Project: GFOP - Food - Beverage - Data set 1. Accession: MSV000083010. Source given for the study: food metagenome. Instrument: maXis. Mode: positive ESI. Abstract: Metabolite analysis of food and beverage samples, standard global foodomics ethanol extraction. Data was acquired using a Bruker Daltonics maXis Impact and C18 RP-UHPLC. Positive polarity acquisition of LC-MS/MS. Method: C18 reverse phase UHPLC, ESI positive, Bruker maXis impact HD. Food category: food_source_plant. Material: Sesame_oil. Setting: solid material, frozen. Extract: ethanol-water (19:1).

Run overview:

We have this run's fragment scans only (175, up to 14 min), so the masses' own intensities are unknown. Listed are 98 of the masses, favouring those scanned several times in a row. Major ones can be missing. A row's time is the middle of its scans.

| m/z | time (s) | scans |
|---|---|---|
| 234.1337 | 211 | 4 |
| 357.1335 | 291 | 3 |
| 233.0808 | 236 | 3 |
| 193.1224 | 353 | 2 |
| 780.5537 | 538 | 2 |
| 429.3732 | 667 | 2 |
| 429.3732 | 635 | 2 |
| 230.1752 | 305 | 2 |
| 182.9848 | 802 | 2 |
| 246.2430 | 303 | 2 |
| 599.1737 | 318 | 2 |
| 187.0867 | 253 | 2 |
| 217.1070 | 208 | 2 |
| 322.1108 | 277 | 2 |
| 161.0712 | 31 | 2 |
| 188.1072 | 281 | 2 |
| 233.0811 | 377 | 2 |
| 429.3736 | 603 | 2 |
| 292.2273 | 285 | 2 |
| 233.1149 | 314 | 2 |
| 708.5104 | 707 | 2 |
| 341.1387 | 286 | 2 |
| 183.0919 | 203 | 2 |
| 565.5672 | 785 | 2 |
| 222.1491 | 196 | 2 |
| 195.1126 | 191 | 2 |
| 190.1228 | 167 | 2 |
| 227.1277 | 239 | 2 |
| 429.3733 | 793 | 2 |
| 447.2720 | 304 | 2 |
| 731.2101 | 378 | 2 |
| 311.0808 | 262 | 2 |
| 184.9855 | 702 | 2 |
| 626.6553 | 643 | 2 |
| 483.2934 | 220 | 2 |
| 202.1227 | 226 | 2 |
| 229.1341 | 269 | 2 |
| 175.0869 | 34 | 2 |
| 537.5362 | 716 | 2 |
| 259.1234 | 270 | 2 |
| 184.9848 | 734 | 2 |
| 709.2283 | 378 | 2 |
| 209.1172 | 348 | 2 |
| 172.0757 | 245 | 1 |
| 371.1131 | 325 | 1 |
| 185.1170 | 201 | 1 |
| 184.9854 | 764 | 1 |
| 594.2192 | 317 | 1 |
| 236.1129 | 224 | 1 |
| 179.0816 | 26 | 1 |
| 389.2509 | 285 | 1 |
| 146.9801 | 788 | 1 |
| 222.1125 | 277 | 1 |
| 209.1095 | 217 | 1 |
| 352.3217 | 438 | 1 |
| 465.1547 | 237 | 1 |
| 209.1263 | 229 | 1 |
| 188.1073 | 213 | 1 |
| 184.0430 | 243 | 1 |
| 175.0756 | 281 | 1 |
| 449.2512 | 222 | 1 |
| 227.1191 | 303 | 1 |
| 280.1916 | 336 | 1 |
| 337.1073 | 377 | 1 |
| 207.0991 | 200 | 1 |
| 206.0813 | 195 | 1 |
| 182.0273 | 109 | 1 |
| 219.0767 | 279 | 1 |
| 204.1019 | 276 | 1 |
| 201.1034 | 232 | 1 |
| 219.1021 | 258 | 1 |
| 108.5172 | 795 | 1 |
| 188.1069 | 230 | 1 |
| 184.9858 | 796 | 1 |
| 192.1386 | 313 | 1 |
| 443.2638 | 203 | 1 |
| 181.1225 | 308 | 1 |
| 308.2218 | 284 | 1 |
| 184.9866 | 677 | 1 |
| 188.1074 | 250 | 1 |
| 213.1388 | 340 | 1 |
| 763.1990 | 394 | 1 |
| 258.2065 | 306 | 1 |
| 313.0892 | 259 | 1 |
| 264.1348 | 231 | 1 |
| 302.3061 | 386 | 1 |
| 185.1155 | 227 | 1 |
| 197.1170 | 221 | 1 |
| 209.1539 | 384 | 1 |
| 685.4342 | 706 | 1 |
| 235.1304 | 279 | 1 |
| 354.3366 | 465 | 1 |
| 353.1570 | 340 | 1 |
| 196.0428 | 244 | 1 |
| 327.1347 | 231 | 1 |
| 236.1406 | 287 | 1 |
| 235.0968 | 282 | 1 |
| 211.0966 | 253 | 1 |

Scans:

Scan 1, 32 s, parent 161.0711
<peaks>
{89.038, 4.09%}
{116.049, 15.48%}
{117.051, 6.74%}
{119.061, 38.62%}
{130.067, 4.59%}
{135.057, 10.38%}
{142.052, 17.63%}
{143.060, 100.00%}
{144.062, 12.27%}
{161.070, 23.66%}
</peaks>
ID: Likely formula C9H8N2O ([M+H]+, ion C9H9N2O+).
Candidates for C9H8N2O [M+H]+, with the chance of each: 1-(1H-benzimidazol-4-yl)ethanone, CC(=O)c1cccc2[nH]cnc12 (21%) | something else (79%)
Peak assignments: 161.070 C9H9N2O+ (precursor) | 143.060 C9H7N2+ (H2O lost) | 142.052 C9H6N2+• | 119.061 C7H7N2+ (C2H2O lost) | 116.049 C8H6N+ (CH3NO lost) | 89.038 C7H5+ (C2H4N2O lost)

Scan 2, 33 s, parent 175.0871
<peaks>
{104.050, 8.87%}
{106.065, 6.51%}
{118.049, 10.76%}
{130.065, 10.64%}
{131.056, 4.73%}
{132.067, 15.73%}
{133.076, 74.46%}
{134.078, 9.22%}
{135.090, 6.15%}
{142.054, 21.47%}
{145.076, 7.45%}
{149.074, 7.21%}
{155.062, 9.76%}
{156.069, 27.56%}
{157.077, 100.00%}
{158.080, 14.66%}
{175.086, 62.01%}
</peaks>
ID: Likely formula C10H10N2O ([M+H]+, ion C10H11N2O+).
Peak assignments: 175.086 C10H11N2O+ (precursor) | 157.077 C10H9N2+ (H2O lost) | 156.069 C10H8N2+• | 145.076 C9H9N2+ (CH2O lost) | 133.076 C8H9N2+ (C2H2O lost) | 130.065 C9H8N+ (CH3NO lost) | 106.065 C7H8N+ (C3H3NO lost) | 104.050 C7H6N+ (C3H5NO lost)

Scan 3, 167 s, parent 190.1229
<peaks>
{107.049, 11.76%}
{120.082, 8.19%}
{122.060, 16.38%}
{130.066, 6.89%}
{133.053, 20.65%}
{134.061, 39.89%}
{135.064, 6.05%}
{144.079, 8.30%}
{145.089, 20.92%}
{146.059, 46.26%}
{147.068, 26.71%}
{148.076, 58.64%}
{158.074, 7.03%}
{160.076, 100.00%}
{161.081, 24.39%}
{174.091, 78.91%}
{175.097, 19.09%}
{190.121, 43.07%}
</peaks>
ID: Likely formula C12H15NO ([M+H]+, ion C12H16NO+).
Candidates for C12H15NO [M+H]+, with the chance of each: 2,2,4-trimethyl-1H-quinolin-6-ol, CC1=CC(C)(C)Nc2ccc(O)cc21 (32%) | 2,2,4-trimethyl-1H-quinolin-7-ol, CC1=CC(C)(C)Nc2cc(O)ccc21 (7%) | something else (61%)
Peak assignments: 190.121 C12H16NO+ (precursor) | 174.091 C11H12NO+ (CH4 lost) | 160.076 C10H10NO+ (C2H6 lost) | 148.076 C9H10NO+ (C3H6 lost) | 147.068 C9H9NO+• | 145.089 C10H11N+• | 134.061 C8H8NO+ (C4H8 lost) | 133.053 C8H7NO+• | 122.060 C7H8NO+ (C5H8 lost) | 120.082 C8H10N+ (C4H6O lost) | 107.049 C7H7O+ (C5H9N lost)

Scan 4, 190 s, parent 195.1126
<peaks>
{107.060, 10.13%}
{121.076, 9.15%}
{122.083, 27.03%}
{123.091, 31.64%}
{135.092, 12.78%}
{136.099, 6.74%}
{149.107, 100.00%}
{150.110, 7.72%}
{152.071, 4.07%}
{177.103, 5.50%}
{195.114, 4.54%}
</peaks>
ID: Likely formula C10H14N2O2 ([M+H]+, ion C10H15N2O2+). Likely class: Diazines.
Candidates for C10H14N2O2 [M+H]+, with the chance of each: 4-(5,6-dimethylpyrazin-2-yl)butanoic acid, Cc1ncc(CCCC(=O)O)nc1C (10%) | Cc1cnc(C)c(CCCC(=O)O)n1 (in silico) (7%) | Cc1cnc(CCCC(=O)O)c(C)n1 (in silico) (4%) | something else (79%)
Peak assignments: 195.114 C10H15N2O2+ (precursor) | 177.103 C10H13N2O+ (H2O lost) | 152.071 C8H10NO2+ (C2H5N lost) | 149.107 C9H13N2+ (CH2O2 lost) | 135.092 C8H11N2+ (C2H4O2 lost) | 123.091 C7H11N2+ (C3H4O2 lost) | 121.076 C7H9N2+ (C3H6O2 lost) | 107.060 C6H7N2+ (C4H8O2 lost)

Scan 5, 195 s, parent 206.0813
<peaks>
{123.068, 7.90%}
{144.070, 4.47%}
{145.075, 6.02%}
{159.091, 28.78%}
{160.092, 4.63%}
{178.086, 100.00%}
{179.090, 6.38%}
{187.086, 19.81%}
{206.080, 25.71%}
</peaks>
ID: Likely Indolelactic acid, O=C(O)C(O)Cc1c[nH]c2ccccc12 (C11H11NO3, [M+H]+). Likely class: Indoles and derivatives. A better scan would help confirm this.
Candidates for C11H11NO3 [M+H]+, with the chance of each: Indolelactic acid, O=C(O)C(O)Cc1c[nH]c2ccccc12 (84%) | something else (16%)
Peak assignments: 206.080 C11H12NO3+ (precursor) | 178.086 C10H12NO2+ (CO lost)

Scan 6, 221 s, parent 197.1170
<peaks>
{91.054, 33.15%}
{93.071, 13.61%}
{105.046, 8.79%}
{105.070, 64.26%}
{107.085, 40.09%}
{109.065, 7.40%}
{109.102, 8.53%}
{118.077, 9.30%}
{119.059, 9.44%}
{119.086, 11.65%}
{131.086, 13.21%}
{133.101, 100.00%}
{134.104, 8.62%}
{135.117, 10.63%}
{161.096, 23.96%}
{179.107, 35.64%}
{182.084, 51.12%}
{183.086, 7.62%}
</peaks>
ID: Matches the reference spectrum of Loliolide. Formula C11H16O3, ion [M+H]+, structure CC1(C)CC(O)CC2(C)OC(=O)C=C12. Stereochemistry is not determined. Class: Organoheterocyclic compounds > Benzofurans.
Peak assignments: 179.107 C11H15O2+ (H2O lost) | 161.096 C11H13O+ (2 H2O lost) | 135.117 C10H15+ (CH2O3 lost) | 133.101 C10H13+ (CH2O2 + H2O lost) | 131.086 C10H11+ | 119.086 C9H11+ (C2H6O3 lost) | 109.102 C8H13+ (C3H4O3 lost) | 109.065 C7H9O+ (C4H8O2 lost) | 107.085 C8H11+ (C3H6O3 lost) | 105.070 C8H9+ (C3H8O3 lost) | 91.054 C7H7+

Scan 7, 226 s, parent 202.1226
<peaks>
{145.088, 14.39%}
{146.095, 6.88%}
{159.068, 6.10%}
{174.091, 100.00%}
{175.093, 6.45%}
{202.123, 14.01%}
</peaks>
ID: Tentatively 6-ethoxy-2,4-dimethylquinoline, CCOc1ccc2nc(C)cc(C)c2c1 or a related isomer (C13H15NO, [M+H]+). Likely class: Quinolines and derivatives.
Candidates for C13H15NO [M+H]+, with the chance of each: 6-ethoxy-2,4-dimethylquinoline, CCOc1ccc2nc(C)cc(C)c2c1 (46%) | something else (54%)
Peak assignments: 202.123 C13H16NO+ (precursor) | 174.091 C11H12NO+ (C2H4 lost) | 145.088 C10H11N+•

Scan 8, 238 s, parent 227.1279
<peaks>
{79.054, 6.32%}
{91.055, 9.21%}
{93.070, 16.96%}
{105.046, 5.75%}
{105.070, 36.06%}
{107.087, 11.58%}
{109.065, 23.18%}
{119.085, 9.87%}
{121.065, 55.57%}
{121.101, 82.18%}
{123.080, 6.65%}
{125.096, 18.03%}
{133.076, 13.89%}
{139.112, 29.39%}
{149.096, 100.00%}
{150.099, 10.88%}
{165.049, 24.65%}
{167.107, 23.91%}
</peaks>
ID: Likely formula C12H18O4 ([M+H]+, ion C12H19O4+).
Peak assignments: 167.107 C10H15O2+ (C2H4O2 lost) | 149.096 C10H13O+ (C2H6O3 lost) | 139.112 C9H15O+ (C3H4O3 lost) | 125.096 C8H13O+ | 123.080 C8H11O+ | 121.101 C9H13+ | 121.065 C8H9O+ | 119.085 C9H11+ | 109.065 C7H9O+ | 105.070 C8H9+ | 93.070 C7H9+ | 79.054 C6H7+

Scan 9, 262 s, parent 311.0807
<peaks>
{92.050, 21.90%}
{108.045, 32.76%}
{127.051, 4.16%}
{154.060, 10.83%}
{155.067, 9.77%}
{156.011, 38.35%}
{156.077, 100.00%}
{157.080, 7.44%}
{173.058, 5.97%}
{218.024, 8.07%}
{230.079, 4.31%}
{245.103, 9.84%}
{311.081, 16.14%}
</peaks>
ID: Level 2: Sulfadimethoxine | C12H14N4O4S | [M+H]+ | c1(OC)nc(NS(=O)(=O)c2ccc(N)cc2)cc(OC)n1 The isomer Sulfadoxine (COc1ncnc(NS(=O)(=O)c2ccc(N)cc2)c1OC) fits about as well.
Peak assignments: 311.081 C12H15N4O4S+ (precursor) | 245.103 C12H13N4O2+ (H2O2S lost) | 218.024 C6H8N3O4S+ (C6H7N lost) | 156.077 C6H10N3O2+ | 156.011 C6H6NO2S+ | 127.051 C5H7N2O2+ | 108.045 C6H6NO+ | 92.050 C6H6N+

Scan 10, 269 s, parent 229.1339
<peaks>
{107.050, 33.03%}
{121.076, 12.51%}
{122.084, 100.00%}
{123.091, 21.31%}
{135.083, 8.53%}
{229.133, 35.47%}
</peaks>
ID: Likely formula C14H16N2O ([M+H]+, ion C14H17N2O+).
Peak assignments: 229.133 C14H17N2O+ (precursor) | 123.091 C7H11N2+ | 122.084 C7H10N2+• | 121.076 C7H9N2+ | 107.050 C7H7O+

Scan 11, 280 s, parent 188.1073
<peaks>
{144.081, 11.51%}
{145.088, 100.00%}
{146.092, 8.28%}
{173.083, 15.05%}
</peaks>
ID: Likely formula C12H13NO ([M+H]+, ion C12H14NO+).
Peak assignments: 173.083 C11H11NO+• | 145.088 C10H11N+• | 144.081 C10H10N+ (C2H4O lost)

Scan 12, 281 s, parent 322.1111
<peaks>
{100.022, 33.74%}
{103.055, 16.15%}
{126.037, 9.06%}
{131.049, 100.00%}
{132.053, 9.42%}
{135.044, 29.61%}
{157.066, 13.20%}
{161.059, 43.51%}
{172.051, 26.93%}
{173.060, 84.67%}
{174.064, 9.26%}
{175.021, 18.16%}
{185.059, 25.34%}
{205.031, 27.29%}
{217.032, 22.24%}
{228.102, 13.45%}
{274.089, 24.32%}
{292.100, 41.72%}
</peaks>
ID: Likely formula C16H19NO4S ([M+H]+, ion C16H20NO4S+).
Peak assignments: 292.100 C15H18NO3S+ (CH2O lost) | 228.102 C14H14NO2+ (C2H6O2S lost) | 217.032 C12H9O2S+ | 205.031 C11H9O2S+ | 175.021 C10H7OS+ | 173.060 C11H9O2+ | 172.051 C11H8O2+• | 161.059 C10H9O2+ | 157.066 C11H9O+ | 135.044 C8H7O2+ | 131.049 C9H7O+ | 126.037 C6H8NS+ | 103.055 C8H7+ | 100.022 C4H6NS+

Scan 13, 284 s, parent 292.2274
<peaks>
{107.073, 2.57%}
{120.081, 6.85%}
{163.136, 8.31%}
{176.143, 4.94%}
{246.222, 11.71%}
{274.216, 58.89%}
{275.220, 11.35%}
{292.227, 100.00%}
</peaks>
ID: Likely formula C18H29NO2 ([M+H]+, ion C18H30NO2+).
Peak assignments: 292.227 C18H30NO2+ (precursor) | 274.216 C18H28NO+ (H2O lost) | 246.222 C17H28N+ (CH2O2 lost) | 176.143 C12H18N+ | 163.136 C11H17N+• | 120.081 C8H10N+

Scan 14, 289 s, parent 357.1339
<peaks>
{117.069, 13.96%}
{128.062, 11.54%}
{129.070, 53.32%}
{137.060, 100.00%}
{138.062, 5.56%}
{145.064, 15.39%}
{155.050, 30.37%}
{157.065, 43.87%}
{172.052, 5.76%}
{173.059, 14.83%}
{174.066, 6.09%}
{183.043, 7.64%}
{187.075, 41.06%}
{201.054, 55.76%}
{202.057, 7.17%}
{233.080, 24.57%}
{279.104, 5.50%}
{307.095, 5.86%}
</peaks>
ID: Likely formula C20H20O6 ([M+H]+, ion C20H21O6+).
Candidates for C20H20O6 [M+H]+, with the chance of each: Conidendrin, COc1cc(C2c3cc(O)c(OC)cc3CC3C(=O)OCC32)ccc1O (27%) | 3,4-bis[(4-hydroxy-3-methoxyphenyl)methyl]-2H-furan-5-one, COc1cc(CC2=C(Cc3ccc(O)c(OC)c3)C(=O)OC2)ccc1O (18%) | C=C1C(=O)OCC1C(c1ccc(O)c(OC)c1)c1ccc(O)c(OC)c1 (17%) | COc1cc(C2c3cc(O)c(OC)cc3C=C(CO)C2C=O)ccc1O (6%) | something else (32%)
Peak assignments: 233.080 C13H13O4+ | 201.054 C12H9O3+ | 187.075 C12H11O2+ | 183.043 C12H7O2+ | 157.065 C11H9O+ | 145.064 C10H9O+ | 137.060 C8H9O2+ | 129.070 C10H9+ | 128.062 C10H8+• | 117.069 C9H9+

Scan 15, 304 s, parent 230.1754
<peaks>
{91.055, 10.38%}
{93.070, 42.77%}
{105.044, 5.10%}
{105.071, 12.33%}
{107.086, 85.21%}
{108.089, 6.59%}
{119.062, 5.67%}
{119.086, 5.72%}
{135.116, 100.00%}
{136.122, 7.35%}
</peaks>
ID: Likely formula C12H20O3 ([M+NH4]+, ion C12H24NO3+).
Candidates for C12H20O3 [M+NH4]+, with the chance of each: CC(=O)OC1CC(C(C)(C)O)CC=C1C (28%) | CC(=O)OC1CC2C(CC1(C)O)C2(C)C (3%) | something else (69%)
Peak assignments: 135.116 C10H15+ | 119.086 C9H11+ | 107.086 C8H11+ | 105.071 C8H9+ | 93.070 C7H9+ | 91.055 C7H7+

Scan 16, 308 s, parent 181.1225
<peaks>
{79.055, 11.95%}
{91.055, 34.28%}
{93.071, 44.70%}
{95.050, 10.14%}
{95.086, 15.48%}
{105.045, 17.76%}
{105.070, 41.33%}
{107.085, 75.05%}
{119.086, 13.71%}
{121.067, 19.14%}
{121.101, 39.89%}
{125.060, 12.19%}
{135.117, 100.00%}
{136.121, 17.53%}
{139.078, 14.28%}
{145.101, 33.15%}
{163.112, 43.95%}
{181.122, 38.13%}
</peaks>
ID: Likely Dihydroactinidiolide, CC1(C)CCCC2(C)OC(=O)C=C12 (C11H16O2, [M+H]+). Likely class: Benzofurans.
Candidates for C11H16O2 [M+H]+, with the chance of each: Dihydroactinidiolide, CC1(C)CCCC2(C)OC(=O)C=C12 (80%) | something else (20%)
Peak assignments: 181.122 C11H17O2+ (precursor) | 163.112 C11H15O+ (H2O lost) | 145.101 C11H13+ (2 H2O lost) | 135.117 C10H15+ (CH2O2 lost) | 125.060 C7H9O2+ (C4H8 lost) | 121.101 C9H13+ (C2H4O2 lost) | 119.086 C9H11+ (C2H6O2 lost) | 107.085 C8H11+ (C3H6O2 lost) | 105.070 C8H9+ (C3H8O2 lost) | 95.086 C7H11+ (C4H6O2 lost) | 95.050 C6H7O+ (C5H10O lost) | 91.055 C7H7+ (C4H10O2 lost) | 79.055 C6H7+

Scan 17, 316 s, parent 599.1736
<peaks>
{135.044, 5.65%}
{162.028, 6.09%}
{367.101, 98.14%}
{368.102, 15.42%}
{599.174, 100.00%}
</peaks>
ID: Likely formula C28H32O13 ([M+Na]+, ion C28H32NaO13+).
Peak assignments: 599.174 C28H32NaO13+ (precursor) | 367.101 C15H20NaO9+ | 135.044 C8H7O2+

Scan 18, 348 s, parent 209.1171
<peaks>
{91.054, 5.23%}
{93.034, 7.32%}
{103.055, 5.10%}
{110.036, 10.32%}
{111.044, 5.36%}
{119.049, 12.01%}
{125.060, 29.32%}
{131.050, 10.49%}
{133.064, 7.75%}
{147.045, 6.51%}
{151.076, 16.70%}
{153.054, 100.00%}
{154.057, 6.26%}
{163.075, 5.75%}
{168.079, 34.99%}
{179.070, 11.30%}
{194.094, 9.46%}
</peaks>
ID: Likely formula C12H16O3 ([M+H]+, ion C12H17O3+). Likely class: Phenol ethers.
Candidates for C12H16O3 [M+H]+, with the chance of each: Elemicin, C=CCc1cc(OC)c(OC)c(OC)c1 (55%) | gamma-Asarone, C=CCc1cc(OC)c(OC)cc1OC (20%) | something else (25%)
Peak assignments: 179.070 C10H11O3+ (C2H6 lost) | 168.079 C9H12O3+• | 163.075 C10H11O2+ (C2H6O lost) | 153.054 C8H9O3+ (C4H8 lost) | 151.076 C9H11O2+ (C3H6O lost) | 147.045 C9H7O2+ | 133.064 C9H9O+ (C3H8O2 lost) | 131.050 C9H7O+ | 125.060 C7H9O2+ (C5H8O lost) | 119.049 C8H7O+ (C4H10O2 lost) | 111.044 C6H7O2+ (C6H10O lost) | 110.036 C6H6O2+• | 103.055 C8H7+ | 93.034 C6H5O+ | 91.054 C7H7+

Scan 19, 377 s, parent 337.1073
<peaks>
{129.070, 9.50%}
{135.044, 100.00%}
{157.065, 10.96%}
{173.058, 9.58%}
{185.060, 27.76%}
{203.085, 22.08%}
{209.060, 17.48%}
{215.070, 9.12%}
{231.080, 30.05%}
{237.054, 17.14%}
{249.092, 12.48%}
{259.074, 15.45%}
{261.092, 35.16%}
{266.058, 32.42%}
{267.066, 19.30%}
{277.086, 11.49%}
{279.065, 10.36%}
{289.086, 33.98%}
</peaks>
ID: Sesamin, C20H18O6, [M+H-H2O]+, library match (level 2). SMILES c1cc2c(cc1C1OCC3C(c4ccc5c(c4)OCO5)OCC13)OCO2. (Furanoid lignans).
Peak assignments: 289.086 C19H13O3+ (CH4O2 lost) | 279.065 C17H11O4+ (C3H6O lost) | 277.086 C18H13O3+ (C2H4O2 lost) | 267.066 C16H11O4+ (C4H6O lost) | 266.058 C16H10O4+• | 261.092 C18H13O2+ (C2H4O3 lost) | 249.092 C17H13O2+ (C3H4O3 lost) | 237.054 C15H9O3+ | 231.080 C17H11O+ | 215.070 C13H11O3+ | 209.060 C14H9O2+ | 203.085 C16H11+ | 185.060 C12H9O2+ | 157.065 C11H9O+ | 135.044 C8H7O2+ | 129.070 C10H9+

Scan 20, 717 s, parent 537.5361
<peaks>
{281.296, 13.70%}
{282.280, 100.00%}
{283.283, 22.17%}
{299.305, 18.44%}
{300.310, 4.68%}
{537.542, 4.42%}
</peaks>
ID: Tentatively N-[2-(hexadecanoylamino)ethyl]hexadecanamide, CCCCCCCCCCCCCCCC(=O)NCCNC(=O)CCCCCCCCCCCCCCC or a related isomer (C34H68N2O2, [M+H]+).
Peak assignments: 537.542 C34H69N2O2+ (precursor) | 299.305 C18H39N2O+ | 282.280 C18H36NO+ | 281.296 C18H37N2+

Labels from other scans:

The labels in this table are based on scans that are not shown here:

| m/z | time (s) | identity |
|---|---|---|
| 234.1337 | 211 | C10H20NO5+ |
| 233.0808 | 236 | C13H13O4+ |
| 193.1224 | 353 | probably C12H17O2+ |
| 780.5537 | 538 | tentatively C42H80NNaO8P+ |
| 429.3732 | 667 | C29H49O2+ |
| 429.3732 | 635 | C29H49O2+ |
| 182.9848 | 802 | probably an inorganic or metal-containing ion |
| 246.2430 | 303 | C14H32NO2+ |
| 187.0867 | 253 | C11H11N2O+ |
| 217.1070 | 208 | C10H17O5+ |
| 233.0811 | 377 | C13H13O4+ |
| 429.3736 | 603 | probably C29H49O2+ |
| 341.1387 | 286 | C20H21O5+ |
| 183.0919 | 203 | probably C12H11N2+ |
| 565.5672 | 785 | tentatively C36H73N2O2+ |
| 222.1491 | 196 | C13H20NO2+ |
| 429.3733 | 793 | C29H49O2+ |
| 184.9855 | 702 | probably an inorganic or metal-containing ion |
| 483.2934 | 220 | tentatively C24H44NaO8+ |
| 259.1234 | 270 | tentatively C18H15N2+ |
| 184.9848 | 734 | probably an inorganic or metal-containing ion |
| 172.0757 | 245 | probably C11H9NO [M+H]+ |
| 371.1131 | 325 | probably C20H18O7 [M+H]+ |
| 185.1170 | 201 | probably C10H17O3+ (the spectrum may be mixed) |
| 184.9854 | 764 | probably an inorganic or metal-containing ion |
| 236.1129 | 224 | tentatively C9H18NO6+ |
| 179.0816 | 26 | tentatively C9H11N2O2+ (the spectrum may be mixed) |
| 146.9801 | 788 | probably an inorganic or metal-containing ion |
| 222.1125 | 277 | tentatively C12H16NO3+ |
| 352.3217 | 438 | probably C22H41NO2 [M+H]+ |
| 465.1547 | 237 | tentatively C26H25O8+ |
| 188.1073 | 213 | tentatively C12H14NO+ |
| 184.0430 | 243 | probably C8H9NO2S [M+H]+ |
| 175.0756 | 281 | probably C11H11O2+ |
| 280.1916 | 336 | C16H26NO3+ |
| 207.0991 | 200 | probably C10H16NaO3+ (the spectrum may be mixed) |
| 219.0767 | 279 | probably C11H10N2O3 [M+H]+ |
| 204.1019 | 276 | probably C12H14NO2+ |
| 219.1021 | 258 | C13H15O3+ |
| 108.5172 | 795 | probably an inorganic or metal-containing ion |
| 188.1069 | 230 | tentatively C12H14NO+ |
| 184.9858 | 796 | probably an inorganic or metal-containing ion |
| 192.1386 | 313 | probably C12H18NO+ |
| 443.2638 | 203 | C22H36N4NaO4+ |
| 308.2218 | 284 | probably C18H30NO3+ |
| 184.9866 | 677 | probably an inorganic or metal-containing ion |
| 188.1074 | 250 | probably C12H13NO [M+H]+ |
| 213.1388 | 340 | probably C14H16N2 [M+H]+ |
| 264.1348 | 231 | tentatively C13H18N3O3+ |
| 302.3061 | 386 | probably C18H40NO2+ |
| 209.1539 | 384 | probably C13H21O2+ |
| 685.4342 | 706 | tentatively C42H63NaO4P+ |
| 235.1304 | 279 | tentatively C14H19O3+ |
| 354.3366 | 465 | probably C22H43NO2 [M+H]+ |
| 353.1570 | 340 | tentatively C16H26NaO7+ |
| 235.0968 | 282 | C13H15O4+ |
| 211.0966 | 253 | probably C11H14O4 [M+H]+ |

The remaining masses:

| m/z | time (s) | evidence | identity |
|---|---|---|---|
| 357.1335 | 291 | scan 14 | probably C20H20O6 [M+H]+ |
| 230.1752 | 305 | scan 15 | probably C12H20O3 [M+NH4]+ |
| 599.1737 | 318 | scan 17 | probably C28H32O13 [M+Na]+ |
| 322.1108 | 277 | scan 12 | probably C16H19NO4S [M+H]+ |
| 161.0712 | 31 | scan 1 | probably C9H8N2O [M+H]+ |
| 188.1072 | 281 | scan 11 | probably C12H13NO [M+H]+ |
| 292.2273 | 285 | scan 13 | probably C18H29NO2 [M+H]+ |
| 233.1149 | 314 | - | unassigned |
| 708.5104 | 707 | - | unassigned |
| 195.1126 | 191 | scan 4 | probably C10H14N2O2 [M+H]+ |
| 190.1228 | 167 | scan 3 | probably C12H15NO [M+H]+ |
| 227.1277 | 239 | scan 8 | probably C12H18O4 [M+H]+ |
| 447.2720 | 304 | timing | probably [2M+Na]+ of the molecule that gives 230.1752 (C12H20O3) |
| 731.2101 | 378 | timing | probably [2M+Na]+ of the molecule that gives 337.1073 (putatively Sesamin) |
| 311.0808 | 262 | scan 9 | putatively Sulfadimethoxine or an isomer, C12H14N4O4S [M+H]+, often an added standard |
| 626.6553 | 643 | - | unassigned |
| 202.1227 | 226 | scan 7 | tentatively 6-ethoxy-2,4-dimethylquinoline or an isomer, C13H15NO [M+H]+ |
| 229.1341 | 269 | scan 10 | probably C14H16N2O [M+H]+ |
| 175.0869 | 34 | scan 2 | probably C10H10N2O [M+H]+ |
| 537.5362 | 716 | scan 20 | tentatively N-[2-(hexadecanoylamino)ethyl]hexadecanamide or an isomer, C34H68N2O2 [M+H]+, usually a lab contaminant |
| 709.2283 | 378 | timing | probably [2M+H]+ of the molecule that gives 337.1073 (putatively Sesamin) |
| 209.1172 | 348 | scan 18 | probably C12H16O3 [M+H]+ |
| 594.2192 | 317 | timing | probably [M+NH4]+ of the molecule that gives 599.1737 (C28H32O13) |
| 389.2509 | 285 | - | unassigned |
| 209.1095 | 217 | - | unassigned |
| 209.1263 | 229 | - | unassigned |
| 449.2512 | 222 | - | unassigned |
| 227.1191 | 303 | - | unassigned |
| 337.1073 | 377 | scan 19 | putatively Sesamin, C20H18O6 [M+H-H2O]+ |
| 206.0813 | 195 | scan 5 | likely Indolelactic acid, C11H11NO3 [M+H]+ |
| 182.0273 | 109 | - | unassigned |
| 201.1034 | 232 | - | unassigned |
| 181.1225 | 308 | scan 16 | likely Dihydroactinidiolide, C11H16O2 [M+H]+ |
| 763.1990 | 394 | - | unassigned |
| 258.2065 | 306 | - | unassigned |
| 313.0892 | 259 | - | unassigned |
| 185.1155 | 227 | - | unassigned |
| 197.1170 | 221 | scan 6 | putatively Loliolide, C11H16O3 [M+H]+ |
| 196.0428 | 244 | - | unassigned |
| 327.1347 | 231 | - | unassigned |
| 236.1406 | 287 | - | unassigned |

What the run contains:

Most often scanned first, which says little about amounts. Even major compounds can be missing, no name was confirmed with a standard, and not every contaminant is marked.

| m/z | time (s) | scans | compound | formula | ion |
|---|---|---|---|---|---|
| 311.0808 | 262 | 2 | putatively Sulfadimethoxine or an isomer, often an added standard | C12H14N4O4S | [M+H]+ |
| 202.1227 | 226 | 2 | tentatively 6-ethoxy-2,4-dimethylquinoline or an isomer | C13H15NO | [M+H]+ |
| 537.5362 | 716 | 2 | tentatively N-[2-(hexadecanoylamino)ethyl]hexadecanamide or an isomer, usually a lab contaminant | C34H68N2O2 | [M+H]+ |
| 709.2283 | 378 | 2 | putatively Sesamin | C20H18O6 | probably [2M+H]+ |
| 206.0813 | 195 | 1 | likely Indolelactic acid | C11H11NO3 | [M+H]+ |
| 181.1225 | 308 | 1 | likely Dihydroactinidiolide | C11H16O2 | [M+H]+ |
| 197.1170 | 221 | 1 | putatively Loliolide | C11H16O3 | [M+H]+ |